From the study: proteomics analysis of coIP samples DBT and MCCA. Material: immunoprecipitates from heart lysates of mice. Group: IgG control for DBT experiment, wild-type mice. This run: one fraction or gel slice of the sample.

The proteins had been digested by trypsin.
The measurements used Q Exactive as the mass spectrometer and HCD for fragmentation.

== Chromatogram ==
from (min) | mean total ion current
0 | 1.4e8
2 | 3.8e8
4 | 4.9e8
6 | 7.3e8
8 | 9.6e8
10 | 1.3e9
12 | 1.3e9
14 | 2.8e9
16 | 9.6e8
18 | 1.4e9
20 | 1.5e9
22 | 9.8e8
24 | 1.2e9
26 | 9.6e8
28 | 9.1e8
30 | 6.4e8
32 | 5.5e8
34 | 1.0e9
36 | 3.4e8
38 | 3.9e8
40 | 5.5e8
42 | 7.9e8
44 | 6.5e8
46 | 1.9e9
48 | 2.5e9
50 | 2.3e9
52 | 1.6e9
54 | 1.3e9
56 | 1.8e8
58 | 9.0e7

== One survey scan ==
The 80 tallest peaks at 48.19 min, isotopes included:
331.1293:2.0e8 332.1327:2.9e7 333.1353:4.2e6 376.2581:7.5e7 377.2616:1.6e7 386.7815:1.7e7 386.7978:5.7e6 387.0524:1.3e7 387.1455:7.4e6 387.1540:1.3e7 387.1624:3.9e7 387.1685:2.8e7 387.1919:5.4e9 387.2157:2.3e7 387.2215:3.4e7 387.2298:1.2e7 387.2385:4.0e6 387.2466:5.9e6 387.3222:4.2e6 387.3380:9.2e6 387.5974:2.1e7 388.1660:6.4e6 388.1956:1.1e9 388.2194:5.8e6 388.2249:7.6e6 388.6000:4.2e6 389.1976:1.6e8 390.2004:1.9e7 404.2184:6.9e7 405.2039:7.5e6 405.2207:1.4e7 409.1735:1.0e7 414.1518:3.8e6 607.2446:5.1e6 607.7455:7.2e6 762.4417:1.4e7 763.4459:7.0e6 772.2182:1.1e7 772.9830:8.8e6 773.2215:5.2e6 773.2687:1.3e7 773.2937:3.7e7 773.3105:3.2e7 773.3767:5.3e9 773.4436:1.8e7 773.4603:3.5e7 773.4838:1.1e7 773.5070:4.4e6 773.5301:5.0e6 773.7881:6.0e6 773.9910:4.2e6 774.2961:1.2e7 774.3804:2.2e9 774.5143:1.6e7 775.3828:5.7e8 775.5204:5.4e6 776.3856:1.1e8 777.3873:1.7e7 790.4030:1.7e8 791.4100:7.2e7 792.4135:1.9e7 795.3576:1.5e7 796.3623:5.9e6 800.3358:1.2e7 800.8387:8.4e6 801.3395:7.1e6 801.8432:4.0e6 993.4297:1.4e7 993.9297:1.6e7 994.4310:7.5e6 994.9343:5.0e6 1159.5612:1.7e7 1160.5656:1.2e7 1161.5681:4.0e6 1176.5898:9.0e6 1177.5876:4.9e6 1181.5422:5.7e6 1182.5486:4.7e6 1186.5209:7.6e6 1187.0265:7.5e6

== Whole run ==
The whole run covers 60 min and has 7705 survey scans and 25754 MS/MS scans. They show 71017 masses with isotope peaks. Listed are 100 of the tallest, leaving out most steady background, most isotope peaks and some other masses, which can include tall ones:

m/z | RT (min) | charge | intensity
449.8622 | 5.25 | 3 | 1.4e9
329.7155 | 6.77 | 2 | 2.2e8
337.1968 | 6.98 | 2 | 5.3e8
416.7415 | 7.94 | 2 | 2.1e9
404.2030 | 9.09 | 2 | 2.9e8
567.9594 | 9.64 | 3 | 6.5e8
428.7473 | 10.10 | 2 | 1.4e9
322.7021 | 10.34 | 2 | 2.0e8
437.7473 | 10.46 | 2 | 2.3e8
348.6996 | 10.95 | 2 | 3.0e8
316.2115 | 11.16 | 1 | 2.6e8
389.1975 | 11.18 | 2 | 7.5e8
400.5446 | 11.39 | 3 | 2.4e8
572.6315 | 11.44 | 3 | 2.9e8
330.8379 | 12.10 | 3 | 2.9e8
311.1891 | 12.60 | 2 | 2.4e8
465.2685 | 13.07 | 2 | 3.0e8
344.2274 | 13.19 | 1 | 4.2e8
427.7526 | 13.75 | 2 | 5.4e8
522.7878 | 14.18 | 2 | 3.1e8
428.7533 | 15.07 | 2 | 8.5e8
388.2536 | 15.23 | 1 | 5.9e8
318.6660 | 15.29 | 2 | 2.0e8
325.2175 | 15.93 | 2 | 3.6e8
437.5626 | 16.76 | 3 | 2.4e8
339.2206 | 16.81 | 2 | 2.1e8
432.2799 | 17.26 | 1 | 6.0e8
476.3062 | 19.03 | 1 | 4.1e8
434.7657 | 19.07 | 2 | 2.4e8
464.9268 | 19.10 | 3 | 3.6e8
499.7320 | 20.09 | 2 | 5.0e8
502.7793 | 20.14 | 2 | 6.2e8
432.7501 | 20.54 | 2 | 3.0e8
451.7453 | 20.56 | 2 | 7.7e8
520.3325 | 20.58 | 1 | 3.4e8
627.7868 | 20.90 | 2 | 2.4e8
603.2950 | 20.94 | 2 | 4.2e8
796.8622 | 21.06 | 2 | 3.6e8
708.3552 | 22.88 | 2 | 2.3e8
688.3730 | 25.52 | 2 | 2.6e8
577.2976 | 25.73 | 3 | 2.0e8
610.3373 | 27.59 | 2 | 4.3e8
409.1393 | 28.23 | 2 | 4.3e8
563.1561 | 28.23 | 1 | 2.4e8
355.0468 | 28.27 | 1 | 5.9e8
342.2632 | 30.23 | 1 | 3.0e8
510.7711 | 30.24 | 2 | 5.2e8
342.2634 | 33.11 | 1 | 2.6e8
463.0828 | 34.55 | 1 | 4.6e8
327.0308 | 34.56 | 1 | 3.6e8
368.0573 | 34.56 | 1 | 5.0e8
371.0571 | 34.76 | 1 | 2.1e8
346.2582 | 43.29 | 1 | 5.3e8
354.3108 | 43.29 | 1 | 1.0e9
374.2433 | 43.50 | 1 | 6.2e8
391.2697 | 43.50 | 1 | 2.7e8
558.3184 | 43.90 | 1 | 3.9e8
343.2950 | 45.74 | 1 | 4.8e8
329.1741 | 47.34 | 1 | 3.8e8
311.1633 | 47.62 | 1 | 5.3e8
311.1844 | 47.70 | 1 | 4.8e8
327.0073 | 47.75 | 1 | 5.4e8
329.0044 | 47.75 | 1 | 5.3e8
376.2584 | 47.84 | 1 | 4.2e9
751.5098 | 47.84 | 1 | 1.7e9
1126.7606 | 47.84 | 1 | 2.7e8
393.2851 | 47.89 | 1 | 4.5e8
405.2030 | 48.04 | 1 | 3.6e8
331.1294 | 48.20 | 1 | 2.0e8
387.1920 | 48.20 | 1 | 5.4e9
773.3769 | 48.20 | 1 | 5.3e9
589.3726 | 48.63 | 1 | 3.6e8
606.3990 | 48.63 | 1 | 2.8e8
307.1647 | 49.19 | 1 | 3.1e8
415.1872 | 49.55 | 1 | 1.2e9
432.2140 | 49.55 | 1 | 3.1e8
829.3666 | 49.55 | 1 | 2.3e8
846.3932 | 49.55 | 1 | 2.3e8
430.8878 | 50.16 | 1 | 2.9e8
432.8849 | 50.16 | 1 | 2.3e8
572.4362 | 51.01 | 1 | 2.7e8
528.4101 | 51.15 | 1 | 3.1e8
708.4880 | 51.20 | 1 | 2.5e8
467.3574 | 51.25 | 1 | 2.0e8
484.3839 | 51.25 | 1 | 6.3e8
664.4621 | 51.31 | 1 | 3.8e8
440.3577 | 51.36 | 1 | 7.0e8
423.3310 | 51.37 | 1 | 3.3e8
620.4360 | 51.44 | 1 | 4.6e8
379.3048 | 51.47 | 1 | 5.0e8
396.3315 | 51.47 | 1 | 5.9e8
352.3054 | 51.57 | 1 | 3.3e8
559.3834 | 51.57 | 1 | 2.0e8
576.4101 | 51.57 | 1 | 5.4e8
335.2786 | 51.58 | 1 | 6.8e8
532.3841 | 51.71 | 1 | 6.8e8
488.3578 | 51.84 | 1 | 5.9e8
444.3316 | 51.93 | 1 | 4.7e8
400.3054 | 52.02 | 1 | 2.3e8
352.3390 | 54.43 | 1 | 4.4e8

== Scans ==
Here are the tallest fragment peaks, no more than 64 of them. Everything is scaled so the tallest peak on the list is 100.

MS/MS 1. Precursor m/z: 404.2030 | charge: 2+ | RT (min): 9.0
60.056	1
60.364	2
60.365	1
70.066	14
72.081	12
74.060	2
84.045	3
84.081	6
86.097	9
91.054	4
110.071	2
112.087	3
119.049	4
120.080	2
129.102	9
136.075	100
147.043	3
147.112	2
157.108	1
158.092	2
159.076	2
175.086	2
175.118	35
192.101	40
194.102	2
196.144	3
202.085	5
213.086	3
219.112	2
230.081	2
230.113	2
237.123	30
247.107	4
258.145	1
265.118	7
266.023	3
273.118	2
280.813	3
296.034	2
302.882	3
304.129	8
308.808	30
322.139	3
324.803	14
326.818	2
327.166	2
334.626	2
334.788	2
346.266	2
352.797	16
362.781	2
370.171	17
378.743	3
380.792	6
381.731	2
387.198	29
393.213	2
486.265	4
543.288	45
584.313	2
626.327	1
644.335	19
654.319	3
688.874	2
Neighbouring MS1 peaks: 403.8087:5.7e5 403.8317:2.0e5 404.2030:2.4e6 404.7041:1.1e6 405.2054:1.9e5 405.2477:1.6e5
Call: YTGVPDR (0.99)
Source protein: Ig kappa chain V-V region MOPC 21 (P01634) (or a close relative)
Peak labels:
136.075 Y immonium
543.288 y5
175.118 y1
237.123 a2
387.198 y3
644.335 y6
370.171 y3-NH3
70.066 P immonium
72.081 V immonium
304.129 b3-H2O
265.118 b2
486.265 y4
247.107 b2-H2O
112.087 R-NH3 immonium
213.086 int(PD)
322.139 b3
158.092 y1-NH3
273.118 y2-NH3
74.060 T immonium
159.076 int(TG)
157.108 y1-H2O
626.327 y6-H2O
258.145 int(TGV)

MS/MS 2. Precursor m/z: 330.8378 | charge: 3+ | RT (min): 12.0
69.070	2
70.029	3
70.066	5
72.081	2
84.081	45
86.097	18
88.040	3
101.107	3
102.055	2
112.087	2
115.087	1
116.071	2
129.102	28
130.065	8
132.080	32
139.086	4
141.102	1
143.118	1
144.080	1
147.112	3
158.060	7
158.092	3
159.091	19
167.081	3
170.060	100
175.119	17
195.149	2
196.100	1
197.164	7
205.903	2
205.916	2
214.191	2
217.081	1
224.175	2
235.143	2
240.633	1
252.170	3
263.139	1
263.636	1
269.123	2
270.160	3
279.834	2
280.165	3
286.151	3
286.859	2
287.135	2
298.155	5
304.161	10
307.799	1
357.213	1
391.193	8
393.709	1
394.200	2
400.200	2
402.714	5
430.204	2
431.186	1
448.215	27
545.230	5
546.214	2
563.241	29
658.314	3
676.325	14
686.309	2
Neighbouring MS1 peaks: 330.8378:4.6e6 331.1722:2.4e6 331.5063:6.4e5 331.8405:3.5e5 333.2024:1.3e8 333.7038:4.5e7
Call: WKIDGSER (0.99)
Source protein: Igk protein (Igk, Q58EU8)
Peak labels:
84.081 K-NH3 immonium
563.241 y5
448.215 y4
159.091 W immonium
86.097 L/I immonium
175.119 y1
676.325 y6
304.161 y2
391.193 y3
298.155 b2-NH3
545.230 y5-H2O
402.714 y7(2+)
101.107 K immonium
88.040 D immonium
658.314 y6-H2O
158.092 b2(2+)
286.151 y2-H2O
430.204 y4-H2O
287.135 y2-NH3
394.200 y7-NH3(2+)
112.087 R-NH3 immonium
546.214 y5-NH3
102.055 E immonium
431.186 y4-NH3
263.636 b4-NH3(2+)
357.213 int(KID)
196.100 y3(2+)
393.709 y7-H2O(2+)

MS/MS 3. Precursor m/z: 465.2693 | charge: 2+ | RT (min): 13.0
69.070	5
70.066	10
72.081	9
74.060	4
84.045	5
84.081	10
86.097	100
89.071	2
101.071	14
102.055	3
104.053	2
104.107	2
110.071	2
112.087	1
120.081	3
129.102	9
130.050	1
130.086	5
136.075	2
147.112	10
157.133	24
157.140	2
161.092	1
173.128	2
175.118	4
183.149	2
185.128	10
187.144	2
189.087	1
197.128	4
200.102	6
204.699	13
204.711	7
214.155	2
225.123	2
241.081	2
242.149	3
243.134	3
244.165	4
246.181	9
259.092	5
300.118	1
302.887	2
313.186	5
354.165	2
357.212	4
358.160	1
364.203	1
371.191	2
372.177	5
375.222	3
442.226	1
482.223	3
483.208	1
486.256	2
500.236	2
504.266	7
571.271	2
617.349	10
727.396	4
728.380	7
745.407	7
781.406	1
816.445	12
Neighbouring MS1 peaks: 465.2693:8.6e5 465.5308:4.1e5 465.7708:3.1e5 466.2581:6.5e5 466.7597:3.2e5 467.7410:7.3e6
Call: IAQLEEVK (0.99)
Source protein: ATP synthase peripheral stalk subunit b, mitochondrial (Atp5pb, Q9CQQ7)
Peak labels:
86.097 L/I immonium
157.133 a2
101.071 Q immonium
816.445 y7
617.349 y5
147.112 y1
84.081 K-NH3 immonium
185.128 b2
246.181 y2
72.081 V immonium
129.102 y1-H2O
728.380 y6-NH3
745.407 y6
504.266 y4
200.102 int(AQ)
259.092 int(EE)
130.086 y1-NH3
84.045 E-H2O immonium
372.177 int(LEE)
313.186 b3
357.212 y3-H2O
727.396 y6-H2O
375.222 y3
242.149 int(QL)
243.134 int(LE)
102.055 E immonium
241.081 int(EE-H2O)
354.165 int(LEE-H2O)
225.123 int(LE-H2O)
486.256 y4-H2O
214.155 int(QL-CO)
371.191 int(QLE)
500.236 int(QLEE)
442.226 int(AQLE)
358.160 int(EEV)
364.203 y6-H2O(2+)

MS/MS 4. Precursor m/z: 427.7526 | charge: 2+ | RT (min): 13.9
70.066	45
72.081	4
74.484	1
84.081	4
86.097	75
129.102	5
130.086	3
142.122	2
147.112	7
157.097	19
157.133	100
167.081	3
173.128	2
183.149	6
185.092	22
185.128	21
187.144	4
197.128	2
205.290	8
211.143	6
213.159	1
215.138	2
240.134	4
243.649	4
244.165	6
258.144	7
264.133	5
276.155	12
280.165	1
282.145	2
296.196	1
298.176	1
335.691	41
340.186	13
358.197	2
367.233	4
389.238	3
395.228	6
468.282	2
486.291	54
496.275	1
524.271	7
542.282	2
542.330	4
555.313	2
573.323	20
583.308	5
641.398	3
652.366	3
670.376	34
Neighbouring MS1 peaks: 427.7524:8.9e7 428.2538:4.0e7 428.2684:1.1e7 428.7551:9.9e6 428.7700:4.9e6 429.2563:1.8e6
Call: ALPSPIEK (0.99)
Source protein: Ig-like domain-containing protein (Q9D8L4)
Peak labels:
157.133 a2
86.097 L/I immonium
486.291 y4
70.066 P immonium
335.691 y6(2+)
670.376 y6
185.092 int(PS)
185.128 b2
573.323 y5
157.097 int(PS-CO)
340.186 int(PIE)
276.155 y2
147.112 y1
524.271 int(PSPIE)
258.144 y2-H2O
395.228 int(LPSP)
183.149 int(LP-CO)
211.143 int(LP)
129.102 y1-H2O
264.133 int(PSP-H2O)
84.081 K-NH3 immonium
243.649 y4(2+)
130.086 y1-NH3
652.366 y6-H2O
167.081 int(PS-H2O)
389.238 y3
555.313 y5-H2O
468.282 y4-H2O
282.145 int(PSP)
280.165 int(LPS-H2O)
298.176 int(LPS)

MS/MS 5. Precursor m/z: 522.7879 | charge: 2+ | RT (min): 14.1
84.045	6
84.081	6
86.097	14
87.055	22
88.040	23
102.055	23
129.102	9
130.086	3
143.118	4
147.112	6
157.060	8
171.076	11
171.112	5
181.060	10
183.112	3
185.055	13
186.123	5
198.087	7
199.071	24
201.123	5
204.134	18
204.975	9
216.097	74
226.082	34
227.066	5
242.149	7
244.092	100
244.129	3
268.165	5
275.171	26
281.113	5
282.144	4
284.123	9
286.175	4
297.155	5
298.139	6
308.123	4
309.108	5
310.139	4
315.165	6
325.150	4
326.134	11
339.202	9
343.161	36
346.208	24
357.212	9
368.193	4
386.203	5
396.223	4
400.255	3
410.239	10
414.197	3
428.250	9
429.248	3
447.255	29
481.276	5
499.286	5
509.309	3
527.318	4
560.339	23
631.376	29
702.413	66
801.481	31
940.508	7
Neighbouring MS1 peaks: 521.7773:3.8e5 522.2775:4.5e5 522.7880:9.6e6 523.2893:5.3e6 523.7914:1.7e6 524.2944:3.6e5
Call: NEVAALTAAGK (0.99)
Source protein: ATP synthase F(1) complex subunit gamma, mitochondrial (Atp5f1c, Q91VR2)
Peak labels:
244.092 b2
216.097 a2
702.413 y8
343.161 b3
226.082 b2-H2O
801.481 y9
631.376 y7
447.255 y5
275.171 y3
346.208 y4
102.055 E immonium
560.339 y6
87.055 a1
204.134 y2
86.097 L/I immonium
326.134 b3-NH3
357.212 int(AALT)
129.102 y1-H2O
242.149 int(VAA)
147.112 y1
84.081 K-NH3 immonium
84.045 E-H2O immonium
315.165 a3
268.165 int(ALT-H2O)
171.112 int(VA)
227.066 b2-NH3
386.203 a4
186.123 y2-H2O
325.150 b3-H2O
286.175 int(ALT)
143.118 int(VA-CO)
244.129 int(TAA)
414.197 b4
429.248 y5-H2O
130.086 y1-NH3

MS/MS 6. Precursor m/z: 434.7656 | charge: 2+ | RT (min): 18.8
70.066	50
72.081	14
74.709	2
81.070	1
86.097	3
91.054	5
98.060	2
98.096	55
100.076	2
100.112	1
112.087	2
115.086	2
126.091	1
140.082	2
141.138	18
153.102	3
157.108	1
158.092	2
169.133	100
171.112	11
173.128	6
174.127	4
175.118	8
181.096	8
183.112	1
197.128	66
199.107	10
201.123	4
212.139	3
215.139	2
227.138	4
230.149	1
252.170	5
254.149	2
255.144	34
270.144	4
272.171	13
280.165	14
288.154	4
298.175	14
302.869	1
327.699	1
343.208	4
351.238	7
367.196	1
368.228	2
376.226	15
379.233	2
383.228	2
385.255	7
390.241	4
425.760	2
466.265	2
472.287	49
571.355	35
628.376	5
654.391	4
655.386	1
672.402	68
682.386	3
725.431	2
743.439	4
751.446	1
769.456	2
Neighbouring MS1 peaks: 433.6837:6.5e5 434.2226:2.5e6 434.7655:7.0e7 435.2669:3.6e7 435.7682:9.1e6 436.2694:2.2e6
Call: (+26.02)-VATVSLPR (0.80); or something unlisted (0.20)
Source protein: Trypsin (P00761, Sus scrofa), a common contaminant, if the peptide is right
Peak labels:
169.133 a2
672.402 y6
197.128 b2
98.096 a1
70.066 P immonium
472.287 y4
571.355 y5
255.144 y2-NH3
280.165 b3-H2O
72.081 V immonium
298.175 b3
272.171 y2
175.118 y1
385.255 y3
173.128 int(TV-CO)
201.123 int(TV)
654.391 y6-H2O
288.154 int(TVS)
743.439 y7
270.144 int(TVS-H2O)
86.097 L/I immonium
112.087 R-NH3 immonium
725.431 y7-H2O
368.228 y3-NH3
158.092 y1-NH3
466.265 b5-H2O
425.760 precursor-H2O(2+)
379.233 b4-H2O
157.108 y1-H2O
327.699 y6-H2O(2+)
183.112 int(TV-H2O)
126.091 b1

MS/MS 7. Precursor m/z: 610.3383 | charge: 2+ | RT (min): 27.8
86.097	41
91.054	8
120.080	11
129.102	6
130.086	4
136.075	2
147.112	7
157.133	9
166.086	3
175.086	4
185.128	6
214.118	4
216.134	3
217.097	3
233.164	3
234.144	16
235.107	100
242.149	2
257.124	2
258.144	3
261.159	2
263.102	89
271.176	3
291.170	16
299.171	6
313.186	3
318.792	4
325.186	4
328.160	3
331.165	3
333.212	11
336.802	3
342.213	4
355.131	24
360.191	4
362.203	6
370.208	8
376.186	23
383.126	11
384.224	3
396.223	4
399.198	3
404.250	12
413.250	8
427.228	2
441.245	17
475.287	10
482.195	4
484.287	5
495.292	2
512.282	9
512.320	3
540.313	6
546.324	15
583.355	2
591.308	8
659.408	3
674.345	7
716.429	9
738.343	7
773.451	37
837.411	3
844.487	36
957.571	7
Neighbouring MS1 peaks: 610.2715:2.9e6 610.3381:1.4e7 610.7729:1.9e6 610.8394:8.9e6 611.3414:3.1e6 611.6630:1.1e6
Call: DFLAGGIAAAVSK (0.99)
Source protein: ADP/ATP translocase 1 (Slc25a4, P48962)
Peak labels:
235.107 a2
263.102 b2
86.097 L/I immonium
773.451 y9
844.487 y10
376.186 b3
234.144 y2
546.324 y6
404.250 y4
120.080 F immonium
333.212 y3
475.287 y5
716.429 y8
157.133 int(LA-CO)
957.571 y11
147.112 y1
674.345 b7
129.102 y1-H2O
185.128 int(LA)
299.171 int(LAGG)
214.118 int(AAA)
130.086 y1-NH3
313.186 int(GIAA)
233.164 int(FL-CO)
216.134 y2-H2O
659.408 y7
258.144 int(AVS)
242.149 int(LAG)
261.159 int(FL)

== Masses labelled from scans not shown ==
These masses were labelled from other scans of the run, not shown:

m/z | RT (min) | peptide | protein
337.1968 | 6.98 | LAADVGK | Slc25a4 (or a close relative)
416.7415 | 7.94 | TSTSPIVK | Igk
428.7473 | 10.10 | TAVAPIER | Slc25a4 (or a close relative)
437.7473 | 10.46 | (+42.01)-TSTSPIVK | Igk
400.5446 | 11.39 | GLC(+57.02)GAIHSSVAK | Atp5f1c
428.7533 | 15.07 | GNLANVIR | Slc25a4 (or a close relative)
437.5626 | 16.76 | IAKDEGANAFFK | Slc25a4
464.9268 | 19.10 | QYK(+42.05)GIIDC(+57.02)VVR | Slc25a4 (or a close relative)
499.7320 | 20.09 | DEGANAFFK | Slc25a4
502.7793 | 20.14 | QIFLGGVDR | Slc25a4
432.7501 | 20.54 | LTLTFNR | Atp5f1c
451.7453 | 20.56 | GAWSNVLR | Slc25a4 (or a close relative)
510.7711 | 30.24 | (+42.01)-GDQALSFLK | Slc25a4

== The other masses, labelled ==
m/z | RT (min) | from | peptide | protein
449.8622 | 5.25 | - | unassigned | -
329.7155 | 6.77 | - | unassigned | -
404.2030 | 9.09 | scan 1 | YTGVPDR | Ig kappa chain V-V region MOPC 21 (P01634) (or a close relative)
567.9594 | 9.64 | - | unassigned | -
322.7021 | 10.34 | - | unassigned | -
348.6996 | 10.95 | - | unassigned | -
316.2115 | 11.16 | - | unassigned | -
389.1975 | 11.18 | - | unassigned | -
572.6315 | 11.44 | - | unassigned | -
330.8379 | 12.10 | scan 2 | WKIDGSER | Igk
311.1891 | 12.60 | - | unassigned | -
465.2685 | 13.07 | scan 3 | IAQLEEVK | Atp5pb
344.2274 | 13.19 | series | likely an ethoxylated polymer, one of a series 44.026 Da apart in neutral mass | -
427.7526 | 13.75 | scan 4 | ALPSPIEK | Ig-like domain-containing protein (Q9D8L4)
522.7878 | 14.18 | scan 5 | NEVAALTAAGK | Atp5f1c
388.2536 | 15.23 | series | likely an ethoxylated polymer, one of a series 44.026 Da apart in neutral mass | -
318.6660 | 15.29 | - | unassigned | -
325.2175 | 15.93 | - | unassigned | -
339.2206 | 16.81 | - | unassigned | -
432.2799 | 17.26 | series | likely an ethoxylated polymer, one of a series 44.026 Da apart in neutral mass | -
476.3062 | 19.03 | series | likely an ethoxylated polymer, one of a series 44.026 Da apart in neutral mass | -
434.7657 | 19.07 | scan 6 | (+26.02)-VATVSLPR (uncertain) | Trypsin (P00761) of Sus scrofa, a contaminant, if the peptide is right
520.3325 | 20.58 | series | likely an ethoxylated polymer, one of a series 44.026 Da apart in neutral mass | -
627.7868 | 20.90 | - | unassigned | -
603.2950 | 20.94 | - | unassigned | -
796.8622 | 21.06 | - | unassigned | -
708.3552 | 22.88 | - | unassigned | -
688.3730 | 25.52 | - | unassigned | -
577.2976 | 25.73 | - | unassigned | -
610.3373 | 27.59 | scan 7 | DFLAGGIAAAVSK | Slc25a4
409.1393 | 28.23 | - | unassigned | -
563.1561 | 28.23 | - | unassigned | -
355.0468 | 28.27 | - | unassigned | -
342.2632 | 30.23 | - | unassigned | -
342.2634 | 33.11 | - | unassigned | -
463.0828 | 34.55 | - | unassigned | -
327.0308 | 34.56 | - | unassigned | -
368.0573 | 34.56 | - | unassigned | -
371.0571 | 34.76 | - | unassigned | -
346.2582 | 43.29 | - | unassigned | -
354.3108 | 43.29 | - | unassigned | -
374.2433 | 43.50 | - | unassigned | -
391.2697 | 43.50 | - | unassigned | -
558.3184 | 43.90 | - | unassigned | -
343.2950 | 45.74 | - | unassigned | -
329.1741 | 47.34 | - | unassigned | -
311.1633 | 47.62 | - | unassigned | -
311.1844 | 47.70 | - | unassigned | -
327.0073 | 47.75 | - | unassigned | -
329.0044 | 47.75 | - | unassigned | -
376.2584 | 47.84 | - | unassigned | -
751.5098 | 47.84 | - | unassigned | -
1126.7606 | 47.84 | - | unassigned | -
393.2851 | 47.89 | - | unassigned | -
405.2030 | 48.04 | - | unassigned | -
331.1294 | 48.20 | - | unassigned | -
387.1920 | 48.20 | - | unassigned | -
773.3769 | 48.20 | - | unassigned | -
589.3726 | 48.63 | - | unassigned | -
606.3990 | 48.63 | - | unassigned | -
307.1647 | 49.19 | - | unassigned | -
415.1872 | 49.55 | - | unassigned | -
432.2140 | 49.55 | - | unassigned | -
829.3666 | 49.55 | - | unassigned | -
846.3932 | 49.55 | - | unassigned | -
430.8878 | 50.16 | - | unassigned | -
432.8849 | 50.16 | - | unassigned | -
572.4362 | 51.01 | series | likely an ethoxylated polymer, one of a series 44.026 Da apart in neutral mass | -
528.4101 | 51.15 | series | likely an ethoxylated polymer, one of a series 44.026 Da apart in neutral mass | -
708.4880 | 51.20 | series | likely an ethoxylated polymer, one of a series 44.026 Da apart in neutral mass | -
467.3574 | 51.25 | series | likely an ethoxylated polymer, one of a series 44.026 Da apart in neutral mass | -
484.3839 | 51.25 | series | likely an ethoxylated polymer, one of a series 44.026 Da apart in neutral mass | -
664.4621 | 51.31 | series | likely an ethoxylated polymer, one of a series 44.026 Da apart in neutral mass | -
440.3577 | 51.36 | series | likely an ethoxylated polymer, one of a series 44.026 Da apart in neutral mass | -
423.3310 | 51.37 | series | likely an ethoxylated polymer, one of a series 44.026 Da apart in neutral mass | -
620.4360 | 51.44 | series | likely an ethoxylated polymer, one of a series 44.026 Da apart in neutral mass | -
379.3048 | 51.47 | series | likely an ethoxylated polymer, one of a series 44.026 Da apart in neutral mass | -
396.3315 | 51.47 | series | likely an ethoxylated polymer, one of a series 44.026 Da apart in neutral mass | -
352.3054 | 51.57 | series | likely an ethoxylated polymer, one of a series 44.026 Da apart in neutral mass | -
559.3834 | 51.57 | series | likely an ethoxylated polymer, one of a series 44.026 Da apart in neutral mass | -
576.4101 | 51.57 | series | likely an ethoxylated polymer, one of a series 44.026 Da apart in neutral mass | -
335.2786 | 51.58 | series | likely an ethoxylated polymer, one of a series 44.026 Da apart in neutral mass | -
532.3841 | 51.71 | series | likely an ethoxylated polymer, one of a series 44.026 Da apart in neutral mass | -
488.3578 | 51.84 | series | likely an ethoxylated polymer, one of a series 44.026 Da apart in neutral mass | -
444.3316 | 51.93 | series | likely an ethoxylated polymer, one of a series 44.026 Da apart in neutral mass | -
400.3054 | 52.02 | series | likely an ethoxylated polymer, one of a series 44.026 Da apart in neutral mass | -
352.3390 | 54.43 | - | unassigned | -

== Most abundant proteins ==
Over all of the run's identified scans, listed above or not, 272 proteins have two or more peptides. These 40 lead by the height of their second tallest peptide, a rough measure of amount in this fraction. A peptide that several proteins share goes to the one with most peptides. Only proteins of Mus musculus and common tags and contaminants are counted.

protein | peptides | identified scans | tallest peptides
ADP/ATP translocase 1 (Slc25a4, P48962) | 36 | 154 | 1.4e9 9.9e8 8.5e8
Igk protein (Igk, Q58EU8) | 58 | 173 | 2.1e9 4.7e8 2.9e8
ATP synthase F(1) complex subunit gamma, mitochondrial (Atp5f1c, Q91VR2) | 18 | 71 | 3.1e8 3.0e8 2.4e8
Albumin (ALB, P02769, Bos taurus), a common contaminant | 51 | 117 | 2.3e8 1.8e8 1.7e8
Immunoglobulin heavy constant gamma 2A (Ighg2a, P01865) (or a close relative) | 16 | 33 | 3.0e8 1.1e8 1.1e7
Cytochrome b-c1 complex subunit Rieske, mitochondrial (Uqcrfs1, Q9CR68) | 12 | 38 | 1.2e8 9.8e7 6.8e7
ATP synthase peripheral stalk subunit b, mitochondrial (Atp5pb, Q9CQQ7) | 18 | 53 | 3.0e8 9.6e7 8.8e7
Ig kappa chain V-V region MOPC 21 (P01634) | 5 | 11 | 2.9e8 9.2e7 3.2e7
Keratin, type I cytoskeletal 10 (KRT10, P13645, Homo sapiens), a common contaminant | 31 | 64 | 1.1e8 9.0e7 5.3e7
Solute carrier family 25 member 3 (Slc25a3, Q8VEM8) | 16 | 45 | 1.3e8 7.1e7 4.9e7
Enoyl-CoA delta isomerase 1, mitochondrial (Eci1, P42125) | 13 | 43 | 1.1e8 7.0e7 5.6e7
Ig-like domain-containing protein (Q9D8L4) | 19 | 54 | 5.4e8 6.3e7 5.7e7
Igk protein (Igk, I6L978) | 2 | 5 | 1.5e8 6.0e7
Keratin, type II cytoskeletal 1 (KRT1, P04264, Homo sapiens), a common contaminant | 32 | 59 | 6.1e7 5.4e7 5.2e7
Immunoglobulin kappa variable 6-15 (Igkv6-15, A0A140T8M5) | 4 | 5 | 8.9e7 5.1e7 1.1e7
Immunoglobulin kappa chain variable 6-17 (Igkv6-17, P01633) | 3 | 10 | 1.8e8 4.6e7 3.8e7
Electron transfer flavoprotein subunit beta (Etfb, Q9DCW4) | 17 | 32 | 4.7e7 4.5e7 3.9e7
ADP/ATP translocase 2 (Slc25a5, P51881) | 8 | 18 | 6.5e7 4.5e7 3.9e7
Trypsin (P00761, Sus scrofa), a common contaminant | 9 | 52 | 3.6e9 4.3e7 1.4e7
Ig kappa chain V-II region 2S1.3 (P01629) | 7 | 14 | 2.2e8 4.2e7 8.5e6
3-hydroxyacyl-CoA dehydrogenase type-2 (Hsd17b10, O08756) | 15 | 34 | 9.0e7 3.6e7 3.4e7
Immunoglobulin heavy constant gamma 2B (Ighg2b, P01867) | 14 | 32 | 9.6e7 3.5e7 3.4e7
Immmunoglobulin light chain variable region (U5JE44) | 4 | 11 | 1.4e8 3.4e7 5.7e6
Mitochondrial 2-oxoglutarate/malate carrier protein (Slc25a11, Q9CR62) | 19 | 45 | 8.9e7 3.1e7 3.0e7
Mitochondrial carnitine/acylcarnitine carrier protein (Slc25a20, Q9Z2Z6) | 16 | 24 | 3.2e7 3.1e7 2.3e7
Glutamine amidotransferase-like class 1 domain-containing protein 3, mitochondrial (Gatd3, Q9D172) | 6 | 12 | 4.3e7 2.7e7 4.1e6
ScFv B8E5 protein (scFv B8E5, Q6KB05) | 3 | 5 | 3.3e7 2.6e7 2.4e6
Immunoglobulin G-binding protein G (spg, P06654, Streptococcus sp.), a common contaminant | 6 | 13 | 1.0e8 2.5e7 7.8e6
D-beta-hydroxybutyrate dehydrogenase, mitochondrial (Bdh1, Q80XN0) | 16 | 32 | 2.7e7 2.3e7 2.3e7
Anti-human Langerin 2G3 lambda chain (G0YP42) | 9 | 29 | 5.4e7 2.3e7 9.5e6
Heat shock protein beta-1 (Hspb1, P14602) | 16 | 26 | 2.2e7 2.1e7 1.7e7
Cysteine and glycine-rich protein 3 (Csrp3, P50462) | 10 | 18 | 2.2e7 2.1e7 1.9e7
Myosin light chain 3 (Myl3, P09542) | 11 | 16 | 2.8e7 2.1e7 1.6e7
Small ribosomal subunit protein mS26 (Mrps26, Q80ZS3) | 8 | 10 | 2.4e7 1.7e7 1.1e7
Small ribosomal subunit protein uS4 (Rps9, Q6ZWN5) | 15 | 23 | 1.7e7 1.6e7 1.4e7
Protein NipSnap homolog 2 (Nipsnap2, O55126) | 10 | 18 | 2.0e7 1.6e7 1.4e7
Anti-lox-1 15C4 light chain (A0A097PUG4) | 4 | 14 | 4.2e7 1.6e7 3.2e6
Keratin, type II cytoskeletal 2 epidermal (KRT2, P35908, Homo sapiens), a common contaminant | 23 | 30 | 2.2e7 1.5e7 1.3e7
Small ribosomal subunit protein mS34 (Mrps34, Q9JIK9) | 11 | 16 | 1.7e7 1.4e7 7.7e6
Igk protein (Igk, I6L958) | 2 | 9 | 1.7e7 1.4e7